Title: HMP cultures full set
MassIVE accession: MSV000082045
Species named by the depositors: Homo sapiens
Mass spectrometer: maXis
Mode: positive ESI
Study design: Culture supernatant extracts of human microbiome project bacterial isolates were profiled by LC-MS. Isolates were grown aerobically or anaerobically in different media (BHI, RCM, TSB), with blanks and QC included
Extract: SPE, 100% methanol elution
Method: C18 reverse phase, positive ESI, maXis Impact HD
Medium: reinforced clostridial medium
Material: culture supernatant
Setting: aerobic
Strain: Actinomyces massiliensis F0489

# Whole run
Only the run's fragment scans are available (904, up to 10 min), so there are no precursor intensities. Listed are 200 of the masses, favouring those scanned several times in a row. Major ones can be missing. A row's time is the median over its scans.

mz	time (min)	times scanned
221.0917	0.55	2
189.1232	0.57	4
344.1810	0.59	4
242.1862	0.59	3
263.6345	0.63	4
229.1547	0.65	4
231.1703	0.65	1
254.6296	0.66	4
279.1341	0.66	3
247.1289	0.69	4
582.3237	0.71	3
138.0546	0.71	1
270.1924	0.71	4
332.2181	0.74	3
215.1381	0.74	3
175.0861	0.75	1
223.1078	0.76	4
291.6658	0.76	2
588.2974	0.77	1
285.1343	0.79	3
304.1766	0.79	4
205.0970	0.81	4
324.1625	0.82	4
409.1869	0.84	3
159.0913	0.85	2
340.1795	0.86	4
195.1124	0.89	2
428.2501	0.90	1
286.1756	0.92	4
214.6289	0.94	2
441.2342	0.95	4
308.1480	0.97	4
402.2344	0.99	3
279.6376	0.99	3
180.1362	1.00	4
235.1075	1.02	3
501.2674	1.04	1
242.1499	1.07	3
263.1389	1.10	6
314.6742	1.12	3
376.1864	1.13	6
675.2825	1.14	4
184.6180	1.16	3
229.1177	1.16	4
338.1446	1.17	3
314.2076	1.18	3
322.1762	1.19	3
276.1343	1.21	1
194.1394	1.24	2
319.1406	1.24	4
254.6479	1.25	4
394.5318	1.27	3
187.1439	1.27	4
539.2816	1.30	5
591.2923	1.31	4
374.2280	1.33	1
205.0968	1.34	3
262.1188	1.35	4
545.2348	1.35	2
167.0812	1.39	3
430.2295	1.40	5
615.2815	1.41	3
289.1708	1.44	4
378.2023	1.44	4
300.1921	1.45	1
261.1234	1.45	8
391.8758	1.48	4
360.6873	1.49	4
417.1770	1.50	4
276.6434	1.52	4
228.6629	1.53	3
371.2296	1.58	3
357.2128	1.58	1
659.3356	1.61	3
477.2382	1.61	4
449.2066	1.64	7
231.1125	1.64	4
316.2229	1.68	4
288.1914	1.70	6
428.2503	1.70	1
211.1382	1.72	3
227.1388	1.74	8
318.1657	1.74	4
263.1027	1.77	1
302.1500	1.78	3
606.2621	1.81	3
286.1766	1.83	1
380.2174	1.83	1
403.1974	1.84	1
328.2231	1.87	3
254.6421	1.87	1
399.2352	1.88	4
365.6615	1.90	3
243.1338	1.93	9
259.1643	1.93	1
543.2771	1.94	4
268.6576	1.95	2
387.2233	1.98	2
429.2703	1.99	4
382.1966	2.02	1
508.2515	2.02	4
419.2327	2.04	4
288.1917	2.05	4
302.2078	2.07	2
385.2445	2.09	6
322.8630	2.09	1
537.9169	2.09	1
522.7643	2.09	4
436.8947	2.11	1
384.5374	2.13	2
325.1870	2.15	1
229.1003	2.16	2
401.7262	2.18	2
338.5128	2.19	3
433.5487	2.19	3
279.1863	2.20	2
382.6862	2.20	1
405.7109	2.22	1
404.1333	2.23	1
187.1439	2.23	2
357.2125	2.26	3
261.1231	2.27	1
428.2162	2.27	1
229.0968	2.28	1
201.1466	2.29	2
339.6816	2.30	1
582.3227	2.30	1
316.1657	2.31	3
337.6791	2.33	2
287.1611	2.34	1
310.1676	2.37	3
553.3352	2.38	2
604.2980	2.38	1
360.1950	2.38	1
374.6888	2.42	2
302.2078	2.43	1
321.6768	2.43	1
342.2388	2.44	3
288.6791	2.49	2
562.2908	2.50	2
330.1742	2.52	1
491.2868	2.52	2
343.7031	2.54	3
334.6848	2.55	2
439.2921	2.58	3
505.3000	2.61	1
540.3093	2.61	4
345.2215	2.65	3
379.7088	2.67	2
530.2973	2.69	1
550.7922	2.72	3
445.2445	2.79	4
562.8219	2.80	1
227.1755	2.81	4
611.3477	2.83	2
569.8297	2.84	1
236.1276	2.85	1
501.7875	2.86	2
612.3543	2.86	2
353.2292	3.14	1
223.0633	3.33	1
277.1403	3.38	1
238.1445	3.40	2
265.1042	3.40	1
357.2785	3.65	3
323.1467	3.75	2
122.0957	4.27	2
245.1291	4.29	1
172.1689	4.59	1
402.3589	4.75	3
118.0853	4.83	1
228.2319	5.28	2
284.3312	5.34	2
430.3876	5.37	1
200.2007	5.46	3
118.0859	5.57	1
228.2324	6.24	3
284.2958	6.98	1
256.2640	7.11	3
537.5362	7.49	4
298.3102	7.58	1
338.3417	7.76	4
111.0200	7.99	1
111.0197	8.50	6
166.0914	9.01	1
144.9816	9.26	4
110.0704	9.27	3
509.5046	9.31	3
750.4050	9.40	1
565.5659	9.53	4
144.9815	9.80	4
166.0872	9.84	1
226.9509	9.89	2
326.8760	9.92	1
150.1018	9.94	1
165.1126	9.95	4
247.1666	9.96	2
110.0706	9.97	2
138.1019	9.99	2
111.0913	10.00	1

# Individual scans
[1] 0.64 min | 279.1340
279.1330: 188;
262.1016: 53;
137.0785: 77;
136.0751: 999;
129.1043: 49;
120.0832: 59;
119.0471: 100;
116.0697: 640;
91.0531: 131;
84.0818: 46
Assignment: Formula C14H18N2O4, ion [M+H]+. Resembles tyrosyl-proline (NC(Cc1ccc(O)cc1)C(=O)N1CCCC1C(=O)O) but not peak for peak; possibly an isomer.
Annotated peaks: 84.0818 C5H10N+ | 91.0531 C7H7+ | 116.0697 C5H10NO2+ | 136.0751 C8H10NO+ | 279.1330 C14H19N2O4+ (precursor)

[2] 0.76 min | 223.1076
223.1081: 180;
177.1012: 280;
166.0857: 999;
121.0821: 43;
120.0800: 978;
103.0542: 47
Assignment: [M+H]+ of Glycyl-L-phenylalanine (C11H14N2O3); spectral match. NCC(=O)NC(Cc1ccccc1)C(=O)O.
Annotated peaks: 103.0542 C8H7+ | 166.0857 C9H12NO2+ (piece *NC(Cc1ccccc1)C(=O)O) | 177.1012 C10H13N2O+ (CH2O2 lost) | 223.1081 C11H15N2O3+ (precursor)

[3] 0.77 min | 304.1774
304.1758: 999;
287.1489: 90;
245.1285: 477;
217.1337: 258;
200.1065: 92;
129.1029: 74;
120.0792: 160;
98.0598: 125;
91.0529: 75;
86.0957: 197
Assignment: [M+H]+ of C15H21N5O2; probably N=C(N)NCCCC1NC(=O)C(Cc2ccccc2)NC1=O or a near isomer. Likely class: Carboxylic acids and derivatives.
Annotated peaks: 86.0957 C5H12N+ | 91.0529 C7H7+ | 98.0598 C5H8NO+ | 200.1065 C13H14NO+ | 217.1337 C13H17N2O+ (C2H5N3O lost) | 245.1285 C14H17N2O2+ (CH5N3 lost) | 287.1489 C15H19N4O2+ (NH3 lost) | 304.1758 C15H22N5O2+ (precursor)

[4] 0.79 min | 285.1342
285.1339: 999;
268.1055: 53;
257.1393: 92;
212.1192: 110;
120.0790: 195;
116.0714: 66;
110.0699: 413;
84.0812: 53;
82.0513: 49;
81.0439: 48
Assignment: Tentatively CYCLO(-HIS-PHE), O=C1NC(Cc2cnc[nH]2)C(=O)NC1Cc1ccccc1 or a related isomer (C15H16N4O2, [M+H]+). Likely class: Carboxylic acids and derivatives.
Annotated peaks: 81.0439 C4H5N2+ | 84.0812 C5H10N+ | 110.0699 C5H8N3+ | 116.0714 C5H10NO2+ | 257.1393 C14H17N4O+ (CO lost) | 268.1055 C15H14N3O2+ (NH3 lost) | 285.1339 C15H17N4O2+ (precursor)

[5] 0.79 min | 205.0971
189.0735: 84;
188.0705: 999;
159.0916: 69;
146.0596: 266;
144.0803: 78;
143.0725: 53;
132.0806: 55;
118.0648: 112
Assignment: Level 2: Tryptophan | C11H12N2O2 | [M+H]+ | NC(Cc1c[nH]c2ccccc12)C(=O)O Alternative with the same formula: O=C(O)CNCc1c[nH]c2ccccc12. Belongs to Organoheterocyclic compounds > Indoles and derivatives.
Annotated peaks: 118.0648 C8H8N+ (C3H5NO2 lost) | 132.0806 C9H10N+ (C2H3NO2 lost) | 144.0803 C10H10N+ (CH3NO2 lost) | 146.0596 C9H8NO+ (C2H5NO lost) | 159.0916 C10H11N2+ (CH2O2 lost) | 188.0705 C11H10NO2+ (NH3 lost)

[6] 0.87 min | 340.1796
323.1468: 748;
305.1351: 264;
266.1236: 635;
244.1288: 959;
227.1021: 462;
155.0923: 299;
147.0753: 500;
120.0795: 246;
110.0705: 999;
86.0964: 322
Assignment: [M+H]+ of C18H21N5O2; probably Alogliptin, Cn1c(=O)cc(N2CCCC(N)C2)n(Cc2ccccc2C#N)c1=O or a near isomer. A better scan would help confirm this.
Annotated peaks: 86.0964 C5H12N+ | 110.0705 C5H8N3+ | 155.0923 C6H11N4O+ | 323.1468 C18H19N4O2+ (NH3 lost)
Candidates for C18H21N5O2 [M+H]+, with the chance of each: 0.38 Alogliptin, Cn1c(=O)cc(N2CCCC(N)C2)n(Cc2ccccc2C#N)c1=O | 0.62 something else

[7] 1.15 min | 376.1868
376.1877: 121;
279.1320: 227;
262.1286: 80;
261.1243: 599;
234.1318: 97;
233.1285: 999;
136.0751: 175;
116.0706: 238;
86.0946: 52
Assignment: [M+H]+ of C19H25N3O5; probably Pro-Tyr-Pro, O=C(NC(Cc1ccc(O)cc1)C(=O)N1CCCC1C(=O)O)C1CCCN1 or a near isomer.
Annotated peaks: 116.0706 C5H10NO2+ | 136.0751 C8H10NO+ | 233.1285 C13H17N2O2+ | 261.1243 C14H17N2O3+ | 279.1320 C14H19N2O4+ (C5H7NO lost) | 376.1877 C19H26N3O5+ (precursor)

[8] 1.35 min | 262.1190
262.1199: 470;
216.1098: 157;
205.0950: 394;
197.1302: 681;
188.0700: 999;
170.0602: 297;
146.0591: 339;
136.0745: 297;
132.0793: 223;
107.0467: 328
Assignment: Tentatively Glycyl-tryptophan, NCC(=O)NC(Cc1c[nH]c2ccccc12)C(=O)O or a related isomer (C13H15N3O3, [M+H]+).
Annotated peaks: 107.0467 C5H5N3+• | 132.0793 C9H10N+ | 136.0745 C8H10NO+ | 146.0591 C9H8NO+ | 170.0602 C11H8NO+ (C2H8N2O2 lost) | 188.0700 C11H10NO2+ (C2H6N2O lost) | 205.0950 C11H13N2O2+ (C2H3NO lost) | 262.1199 C13H16N3O3+ (precursor)

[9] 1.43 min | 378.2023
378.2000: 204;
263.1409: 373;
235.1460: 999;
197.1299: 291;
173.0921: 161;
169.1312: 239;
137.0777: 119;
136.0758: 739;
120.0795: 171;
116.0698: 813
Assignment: Tentatively Tyr-Val-Pro, CC(C)C(NC(=O)C(N)Cc1ccc(O)cc1)C(=O)N1CCCC1C(=O)O or a related isomer (C19H27N3O5, [M+H]+).
Annotated peaks: 116.0698 C5H10NO2+ | 136.0758 C8H10NO+ | 173.0921 C7H13N2O3+ | 235.1460 C18H19+ | 263.1409 C17H17N3+• | 378.2000 C19H28N3O5+ (precursor)

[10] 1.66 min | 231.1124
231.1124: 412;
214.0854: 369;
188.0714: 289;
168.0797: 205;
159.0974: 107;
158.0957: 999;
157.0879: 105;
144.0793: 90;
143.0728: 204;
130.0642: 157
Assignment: [M+H]+, C13H14N2O2, CC1NC(C(=O)O)Cc2c1[nH]c1ccccc21, Tetrahydroharman-3-carboxylic acid [level 2]. (Alkaloids and derivatives > Harmala alkaloids).
Annotated peaks: 130.0642 C9H8N+ indolylmethyl (quinolinium) | 143.0728 C10H9N+• | 144.0793 C10H10N+ (C3H5NO2 lost) | 157.0879 C11H11N+• | 158.0957 C11H12N+ (C2H3NO2 lost) | 168.0797 C12H10N+ (CH5NO2 lost) | 188.0714 C11H10NO2+ (C2H5N lost) | 214.0854 C13H12NO2+ (NH3 lost) | 231.1124 C13H15N2O2+ (precursor)

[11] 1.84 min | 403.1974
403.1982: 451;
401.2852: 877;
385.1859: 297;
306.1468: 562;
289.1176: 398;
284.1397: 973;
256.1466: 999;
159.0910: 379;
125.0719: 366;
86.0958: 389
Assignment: Tentatively CC(O)C(NC(=O)C(Cc1c[nH]c2ccccc12)NC(=O)C1CCCN1)C(=O)O or a related isomer (C20H26N4O5, [M+H]+).
Annotated peaks: 86.0958 C5H12N+ | 159.0910 C10H11N2+ | 256.1466 C17H20O2+• | 284.1397 C16H18N3O2+ | 289.1176 C15H17N2O4+ | 385.1859 C20H25N4O4+ (H2O lost) | 403.1982 C20H27N4O5+ (precursor)

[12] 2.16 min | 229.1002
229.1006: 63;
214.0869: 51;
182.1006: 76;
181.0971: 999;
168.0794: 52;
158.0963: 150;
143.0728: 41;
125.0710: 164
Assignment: Tentatively cyclo(methionylpropyl), CSCCC1NC(=O)C2CCCN2C1=O or a related isomer (C10H16N2O2S, [M+H]+). Likely class: Carboxylic acids and derivatives.
Annotated peaks: 125.0710 C6H9N2O+ | 181.0971 C9H13N2O2+ (CH4S lost) | 229.1006 C10H17N2O2S+ (precursor)

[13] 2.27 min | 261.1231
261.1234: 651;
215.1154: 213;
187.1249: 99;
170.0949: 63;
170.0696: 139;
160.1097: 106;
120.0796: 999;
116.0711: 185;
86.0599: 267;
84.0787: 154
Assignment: [M+H]+ of C14H16N2O3; probably cyclo(-L-Phe-D-6-Hyp), O=C1C(Cc2ccccc2)N=C(O)C2(O)CCCN12 or a near isomer. Likely class: Carboxylic acids and derivatives.
Annotated peaks: 86.0599 C4H8NO+ | 116.0711 C5H10NO2+ | 170.0949 C12H12N+ (C2H5NO3 lost) | 261.1234 C14H17N2O3+ (precursor)

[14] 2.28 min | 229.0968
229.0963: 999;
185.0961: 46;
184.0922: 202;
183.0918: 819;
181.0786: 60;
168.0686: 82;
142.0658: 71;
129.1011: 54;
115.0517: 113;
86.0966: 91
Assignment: [M+H]+ of C13H12N2O2; best candidate, uncertain: CC1=NC(C(=O)O)Cc2c1[nH]c1ccccc21. A better scan would help confirm this.
Annotated peaks: 142.0658 C10H8N+ (C3H5NO2 lost) | 168.0686 C11H8N2+• | 183.0918 C12H11N2+ (CH2O2 lost) | 229.0963 C13H13N2O2+ (precursor)
Candidates for C13H12N2O2 [M+H]+, with the chance of each: 0.56 CC1=NC(C(=O)O)Cc2c1[nH]c1ccccc21 | 0.44 something else

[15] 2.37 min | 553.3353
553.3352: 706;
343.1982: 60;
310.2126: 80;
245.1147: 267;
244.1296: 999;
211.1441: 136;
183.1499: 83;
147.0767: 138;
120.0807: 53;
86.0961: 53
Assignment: Tentatively CC(C)CC(N)C(=O)N1CCCC1C(=O)NC(C(=O)N1CCCC1C(=O)NC(CCC(N)=O)C(=O)O)C(C)C or a related isomer (C26H44N6O7, [M+H]+).
Annotated peaks: 86.0961 C5H12N+ | 147.0767 C5H11N2O3+ | 183.1499 C10H19N2O+ | 211.1441 C11H19N2O2+ | 310.2126 C16H28N3O3+ | 553.3352 C26H45N6O7+ (precursor)

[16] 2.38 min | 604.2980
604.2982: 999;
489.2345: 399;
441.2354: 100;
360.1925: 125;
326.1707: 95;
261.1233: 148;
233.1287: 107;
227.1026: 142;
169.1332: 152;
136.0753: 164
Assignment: [M+H]+ of C29H41N5O9; probably beta-casochemotide-1, CC(C)C(NC(=O)C1CCCN1C(=O)C(N)Cc1ccc(O)cc1)C(=O)NC(CCC(=O)O)C(=O)N1CCCC1C(=O)O or a near isomer. Likely class: Polypeptides.
Annotated peaks: 136.0753 C8H10NO+ | 169.1332 C9H17N2O+ | 227.1026 C10H15N2O4+ | 233.1287 C13H17N2O2+ | 261.1233 C14H17N2O3+ | 326.1707 C15H24N3O5+ | 489.2345 C24H33N4O7+ | 604.2982 C29H42N5O9+ (precursor)

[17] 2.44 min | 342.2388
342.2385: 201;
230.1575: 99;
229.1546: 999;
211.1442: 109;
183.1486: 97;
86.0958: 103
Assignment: C17H31N3O4, seen as [M+H]+. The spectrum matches diprotin A, CCC(C)C(N)C(=O)N1CCCC1C(=O)NC(C(=O)O)C(C)CC (MSI level 2). Regioisomers cannot be ruled out by MS2. Class: Organic acids and derivatives / Carboxylic acids and derivatives.
Annotated peaks: 86.0958 C5H12N+ | 183.1486 C10H19N2O+ | 211.1442 C11H19N2O2+ | 229.1546 C11H21N2O3+ | 342.2385 C17H32N3O4+ (precursor)

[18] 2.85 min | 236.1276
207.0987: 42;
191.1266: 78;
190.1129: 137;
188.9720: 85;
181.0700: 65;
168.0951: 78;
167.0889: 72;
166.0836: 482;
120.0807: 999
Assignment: [M+H]+ of C13H17NO3; probably Phe-C4:0, CCCC(=O)NC(Cc1ccccc1)C(=O)O or a near isomer. Likely class: Carboxylic acids and derivatives. A better scan would help confirm this.
Candidates for C13H17NO3 [M+H]+, with the chance of each: 0.48 Phe-C4:0, CCCC(=O)NC(Cc1ccccc1)C(=O)O | 0.16 2-(2-methylpropanoylamino)-3-phenylpropanoic acid, CC(C)C(=O)NC(Cc1ccccc1)C(=O)O | 0.36 something else

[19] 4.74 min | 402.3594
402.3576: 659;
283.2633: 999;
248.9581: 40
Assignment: Tentatively 2-hexadecanoyloxyethyl-bis(2-hydroxyethyl)-methylazanium, CCCCCCCCCCCCCCCC(=O)OCC[N+](C)(CCO)CCO or a related isomer (C23H48NO4, [M]+). A better scan would help confirm this.
Annotated peaks: 283.2633 C18H35O2+ | 402.3576 C23H48NO4+ (precursor)

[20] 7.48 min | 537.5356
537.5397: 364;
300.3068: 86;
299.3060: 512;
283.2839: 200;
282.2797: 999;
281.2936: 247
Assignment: Tentatively N-[2-(hexadecanoylamino)ethyl]hexadecanamide, CCCCCCCCCCCCCCCC(=O)NCCNC(=O)CCCCCCCCCCCCCCC or a related isomer (C34H68N2O2, [M+H]+).
Annotated peaks: 281.2936 C18H37N2+ | 282.2797 C18H36NO+ | 299.3060 C18H39N2O+ | 537.5397 C34H69N2O2+ (precursor)

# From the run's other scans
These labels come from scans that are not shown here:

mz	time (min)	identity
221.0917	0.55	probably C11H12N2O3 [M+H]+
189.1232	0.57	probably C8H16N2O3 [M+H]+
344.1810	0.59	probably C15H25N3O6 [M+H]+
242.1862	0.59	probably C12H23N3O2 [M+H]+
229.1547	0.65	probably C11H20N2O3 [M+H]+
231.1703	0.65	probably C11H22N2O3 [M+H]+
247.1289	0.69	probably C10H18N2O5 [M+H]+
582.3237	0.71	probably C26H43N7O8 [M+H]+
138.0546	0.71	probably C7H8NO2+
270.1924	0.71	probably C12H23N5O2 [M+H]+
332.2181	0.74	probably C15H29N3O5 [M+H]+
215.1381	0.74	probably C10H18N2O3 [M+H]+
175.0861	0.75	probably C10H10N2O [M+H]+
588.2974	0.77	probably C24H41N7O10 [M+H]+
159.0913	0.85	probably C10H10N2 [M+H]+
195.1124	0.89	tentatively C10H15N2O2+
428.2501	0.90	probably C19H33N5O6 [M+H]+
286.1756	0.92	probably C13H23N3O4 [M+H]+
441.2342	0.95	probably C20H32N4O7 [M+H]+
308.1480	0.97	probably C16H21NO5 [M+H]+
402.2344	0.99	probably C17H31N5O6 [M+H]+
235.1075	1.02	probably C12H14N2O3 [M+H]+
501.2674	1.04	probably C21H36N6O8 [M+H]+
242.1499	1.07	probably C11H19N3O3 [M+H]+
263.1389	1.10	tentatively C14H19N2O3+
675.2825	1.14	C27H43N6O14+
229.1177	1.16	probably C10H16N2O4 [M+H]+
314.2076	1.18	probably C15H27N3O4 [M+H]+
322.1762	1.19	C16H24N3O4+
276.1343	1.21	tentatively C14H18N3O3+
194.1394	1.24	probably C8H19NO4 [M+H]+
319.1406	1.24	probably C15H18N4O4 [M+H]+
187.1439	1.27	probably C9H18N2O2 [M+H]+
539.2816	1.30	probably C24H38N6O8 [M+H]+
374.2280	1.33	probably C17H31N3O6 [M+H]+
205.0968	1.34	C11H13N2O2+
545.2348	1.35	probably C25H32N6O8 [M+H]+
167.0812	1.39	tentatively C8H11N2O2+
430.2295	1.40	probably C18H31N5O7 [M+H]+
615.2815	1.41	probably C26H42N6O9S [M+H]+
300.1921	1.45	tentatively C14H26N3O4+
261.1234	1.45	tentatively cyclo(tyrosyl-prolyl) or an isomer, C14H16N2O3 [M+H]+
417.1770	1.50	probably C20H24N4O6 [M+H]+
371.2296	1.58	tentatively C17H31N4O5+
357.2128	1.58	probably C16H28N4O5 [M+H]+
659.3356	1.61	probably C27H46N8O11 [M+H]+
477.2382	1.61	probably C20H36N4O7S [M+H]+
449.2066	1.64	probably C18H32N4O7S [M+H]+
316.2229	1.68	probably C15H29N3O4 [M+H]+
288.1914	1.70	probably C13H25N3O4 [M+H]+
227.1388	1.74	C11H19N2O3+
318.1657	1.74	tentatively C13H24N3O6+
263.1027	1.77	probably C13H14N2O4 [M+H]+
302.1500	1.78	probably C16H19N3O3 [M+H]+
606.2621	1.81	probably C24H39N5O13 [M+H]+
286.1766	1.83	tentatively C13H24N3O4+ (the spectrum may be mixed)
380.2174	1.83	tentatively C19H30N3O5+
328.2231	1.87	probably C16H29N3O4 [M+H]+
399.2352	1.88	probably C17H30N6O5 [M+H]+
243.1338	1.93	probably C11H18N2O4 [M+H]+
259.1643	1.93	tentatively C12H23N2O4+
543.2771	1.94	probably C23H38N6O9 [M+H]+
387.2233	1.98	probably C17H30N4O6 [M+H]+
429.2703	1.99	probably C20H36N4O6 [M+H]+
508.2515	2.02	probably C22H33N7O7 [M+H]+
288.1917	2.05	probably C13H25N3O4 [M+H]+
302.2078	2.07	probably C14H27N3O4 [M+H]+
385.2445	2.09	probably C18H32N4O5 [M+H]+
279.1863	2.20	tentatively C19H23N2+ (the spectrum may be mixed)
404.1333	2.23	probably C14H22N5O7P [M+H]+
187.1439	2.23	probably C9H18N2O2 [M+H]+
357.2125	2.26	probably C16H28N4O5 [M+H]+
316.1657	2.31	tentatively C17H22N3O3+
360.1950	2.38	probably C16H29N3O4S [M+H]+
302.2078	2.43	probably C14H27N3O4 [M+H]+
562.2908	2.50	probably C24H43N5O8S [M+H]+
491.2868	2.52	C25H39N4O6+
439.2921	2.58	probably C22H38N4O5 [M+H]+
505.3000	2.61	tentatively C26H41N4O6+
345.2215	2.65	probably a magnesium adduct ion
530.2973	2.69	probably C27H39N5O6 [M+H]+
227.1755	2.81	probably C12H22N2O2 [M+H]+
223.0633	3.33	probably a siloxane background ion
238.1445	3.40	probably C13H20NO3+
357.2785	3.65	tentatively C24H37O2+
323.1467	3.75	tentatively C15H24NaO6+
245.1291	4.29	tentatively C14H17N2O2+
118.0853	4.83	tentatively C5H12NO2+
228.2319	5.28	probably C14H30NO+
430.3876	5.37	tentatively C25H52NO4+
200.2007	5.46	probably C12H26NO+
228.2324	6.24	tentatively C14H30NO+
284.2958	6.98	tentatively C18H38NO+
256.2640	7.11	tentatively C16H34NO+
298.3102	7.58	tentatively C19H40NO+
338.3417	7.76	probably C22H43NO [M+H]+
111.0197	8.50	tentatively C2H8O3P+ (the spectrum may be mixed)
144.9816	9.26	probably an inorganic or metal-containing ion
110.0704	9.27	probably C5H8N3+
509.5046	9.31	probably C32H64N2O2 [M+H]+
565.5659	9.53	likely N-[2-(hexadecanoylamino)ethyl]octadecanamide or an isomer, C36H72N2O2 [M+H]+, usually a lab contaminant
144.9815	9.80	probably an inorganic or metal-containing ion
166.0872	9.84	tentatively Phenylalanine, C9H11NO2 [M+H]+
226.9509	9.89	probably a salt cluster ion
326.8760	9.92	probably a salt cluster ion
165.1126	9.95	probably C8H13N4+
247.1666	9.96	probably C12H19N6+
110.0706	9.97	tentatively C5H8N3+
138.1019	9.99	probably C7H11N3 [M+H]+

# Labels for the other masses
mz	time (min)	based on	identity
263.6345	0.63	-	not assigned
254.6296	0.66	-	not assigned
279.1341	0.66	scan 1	tentatively tyrosyl-proline or an isomer, C14H18N2O4 [M+H]+
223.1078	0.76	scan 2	putatively Glycyl-L-phenylalanine, C11H14N2O3 [M+H]+
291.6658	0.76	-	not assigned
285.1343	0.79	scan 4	tentatively CYCLO(-HIS-PHE) or an isomer, C15H16N4O2 [M+H]+
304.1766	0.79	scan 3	likely N=C(N)NCCCC1NC(=O)C(Cc2ccccc2)NC1=O or an isomer, C15H21N5O2 [M+H]+
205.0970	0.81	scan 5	putatively Tryptophan or an isomer, C11H12N2O2 [M+H]+
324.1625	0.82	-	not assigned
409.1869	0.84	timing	probably [2M+H]+ of the molecule that gives 205.0970 (putatively Tryptophan or an isomer)
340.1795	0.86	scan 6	likely Alogliptin or an isomer, C18H21N5O2 [M+H]+
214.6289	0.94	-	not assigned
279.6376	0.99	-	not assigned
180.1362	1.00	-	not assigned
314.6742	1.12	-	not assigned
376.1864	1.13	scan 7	likely Pro-Tyr-Pro or an isomer, C19H25N3O5 [M+H]+
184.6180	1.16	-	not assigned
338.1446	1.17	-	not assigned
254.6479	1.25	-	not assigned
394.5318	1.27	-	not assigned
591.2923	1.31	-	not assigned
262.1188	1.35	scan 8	tentatively Glycyl-tryptophan or an isomer, C13H15N3O3 [M+H]+
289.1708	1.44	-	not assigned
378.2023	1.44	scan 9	tentatively Tyr-Val-Pro or an isomer, C19H27N3O5 [M+H]+
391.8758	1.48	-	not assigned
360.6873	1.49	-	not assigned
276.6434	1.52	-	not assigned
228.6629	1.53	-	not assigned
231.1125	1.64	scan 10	putatively Tetrahydroharman-3-carboxylic acid, C13H14N2O2 [M+H]+
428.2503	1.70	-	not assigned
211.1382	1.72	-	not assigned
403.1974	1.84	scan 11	tentatively CC(O)C(NC(=O)C(Cc1c[nH]c2ccccc12)NC(=O)C1CCCN1)C(=O)O or an isomer, C20H26N4O5 [M+H]+
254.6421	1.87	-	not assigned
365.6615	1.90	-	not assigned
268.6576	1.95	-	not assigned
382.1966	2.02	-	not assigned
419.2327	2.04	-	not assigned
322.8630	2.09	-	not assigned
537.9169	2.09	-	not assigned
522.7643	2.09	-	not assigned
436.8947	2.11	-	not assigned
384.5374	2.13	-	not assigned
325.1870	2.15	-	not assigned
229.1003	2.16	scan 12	tentatively cyclo(methionylpropyl) or an isomer, C10H16N2O2S [M+H]+
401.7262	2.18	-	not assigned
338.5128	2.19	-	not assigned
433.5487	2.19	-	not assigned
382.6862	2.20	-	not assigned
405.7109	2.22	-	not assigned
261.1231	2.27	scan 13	likely cyclo(-L-Phe-D-6-Hyp) or an isomer, C14H16N2O3 [M+H]+
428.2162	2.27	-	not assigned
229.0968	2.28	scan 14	tentatively CC1=NC(C(=O)O)Cc2c1[nH]c1ccccc21, C13H12N2O2 [M+H]+
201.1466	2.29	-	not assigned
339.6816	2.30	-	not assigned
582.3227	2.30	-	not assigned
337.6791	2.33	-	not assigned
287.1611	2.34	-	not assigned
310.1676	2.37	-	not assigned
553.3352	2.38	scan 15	tentatively CC(C)CC(N)C(=O)N1CCCC1C(=O)NC(C(=O)N1CCCC1C(=O)NC(CCC(N)=O)C(=O)O)C(C)C or an isomer, C26H44N6O7 [M+H]+
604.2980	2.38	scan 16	likely beta-casochemotide-1 or an isomer, C29H41N5O9 [M+H]+
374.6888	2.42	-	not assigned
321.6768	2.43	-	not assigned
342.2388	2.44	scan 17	putatively diprotin A or an isomer, C17H31N3O4 [M+H]+
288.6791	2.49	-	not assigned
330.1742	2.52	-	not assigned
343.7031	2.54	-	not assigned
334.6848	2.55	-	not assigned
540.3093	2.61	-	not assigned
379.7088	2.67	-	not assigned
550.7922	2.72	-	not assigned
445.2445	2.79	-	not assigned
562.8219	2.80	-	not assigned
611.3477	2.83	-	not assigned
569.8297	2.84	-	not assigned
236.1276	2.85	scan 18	likely Phe-C4:0 or an isomer, C13H17NO3 [M+H]+
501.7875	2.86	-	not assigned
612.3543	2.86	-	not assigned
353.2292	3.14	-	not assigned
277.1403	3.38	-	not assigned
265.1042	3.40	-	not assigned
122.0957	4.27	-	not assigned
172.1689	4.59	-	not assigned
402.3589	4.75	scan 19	tentatively 2-hexadecanoyloxyethyl-bis(2-hydroxyethyl)-methylazanium or an isomer, C23H48NO4 [M]+, usually a lab contaminant
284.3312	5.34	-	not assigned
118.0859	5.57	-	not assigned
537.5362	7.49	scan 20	tentatively N-[2-(hexadecanoylamino)ethyl]hexadecanamide or an isomer, C34H68N2O2 [M+H]+, usually a lab contaminant
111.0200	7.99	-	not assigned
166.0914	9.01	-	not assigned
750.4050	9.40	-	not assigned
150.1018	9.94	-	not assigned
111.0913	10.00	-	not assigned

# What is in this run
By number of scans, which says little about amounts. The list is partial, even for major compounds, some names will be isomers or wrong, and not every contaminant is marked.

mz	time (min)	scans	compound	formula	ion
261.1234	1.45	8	tentatively cyclo(tyrosyl-prolyl) or an isomer	C14H16N2O3	[M+H]+
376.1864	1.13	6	likely Pro-Tyr-Pro or an isomer	C19H25N3O5	[M+H]+
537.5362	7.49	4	tentatively N-[2-(hexadecanoylamino)ethyl]hexadecanamide or an isomer, usually a lab contaminant	C34H68N2O2	[M+H]+
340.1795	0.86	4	likely Alogliptin or an isomer	C18H21N5O2	[M+H]+
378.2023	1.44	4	tentatively Tyr-Val-Pro or an isomer	C19H27N3O5	[M+H]+
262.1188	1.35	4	tentatively Glycyl-tryptophan or an isomer	C13H15N3O3	[M+H]+
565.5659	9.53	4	likely N-[2-(hexadecanoylamino)ethyl]octadecanamide or an isomer, usually a lab contaminant	C36H72N2O2	[M+H]+
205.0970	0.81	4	putatively Tryptophan or an isomer	C11H12N2O2	[M+H]+
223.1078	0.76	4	putatively Glycyl-L-phenylalanine	C11H14N2O3	[M+H]+
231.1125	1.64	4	putatively Tetrahydroharman-3-carboxylic acid	C13H14N2O2	[M+H]+
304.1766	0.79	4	likely N=C(N)NCCCC1NC(=O)C(Cc2ccccc2)NC1=O or an isomer	C15H21N5O2	[M+H]+
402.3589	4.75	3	tentatively 2-hexadecanoyloxyethyl-bis(2-hydroxyethyl)-methylazanium or an isomer, usually a lab contaminant	C23H48NO4	[M]+
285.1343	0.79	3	tentatively CYCLO(-HIS-PHE) or an isomer	C15H16N4O2	[M+H]+
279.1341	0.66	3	tentatively tyrosyl-proline or an isomer	C14H18N2O4	[M+H]+
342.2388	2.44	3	putatively diprotin A or an isomer	C17H31N3O4	[M+H]+
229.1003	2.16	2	tentatively cyclo(methionylpropyl) or an isomer	C10H16N2O2S	[M+H]+
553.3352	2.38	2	tentatively CC(C)CC(N)C(=O)N1CCCC1C(=O)NC(C(=O)N1CCCC1C(=O)NC(CCC(N)=O)C(=O)O)C(C)C or an isomer	C26H44N6O7	[M+H]+
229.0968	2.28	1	tentatively CC1=NC(C(=O)O)Cc2c1[nH]c1ccccc21	C13H12N2O2	[M+H]+
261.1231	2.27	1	likely cyclo(-L-Phe-D-6-Hyp) or an isomer	C14H16N2O3	[M+H]+
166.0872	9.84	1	tentatively Phenylalanine	C9H11NO2	[M+H]+
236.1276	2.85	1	likely Phe-C4:0 or an isomer	C13H17NO3	[M+H]+
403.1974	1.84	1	tentatively CC(O)C(NC(=O)C(Cc1c[nH]c2ccccc12)NC(=O)C1CCCN1)C(=O)O or an isomer	C20H26N4O5	[M+H]+
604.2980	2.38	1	likely beta-casochemotide-1 or an isomer	C29H41N5O9	[M+H]+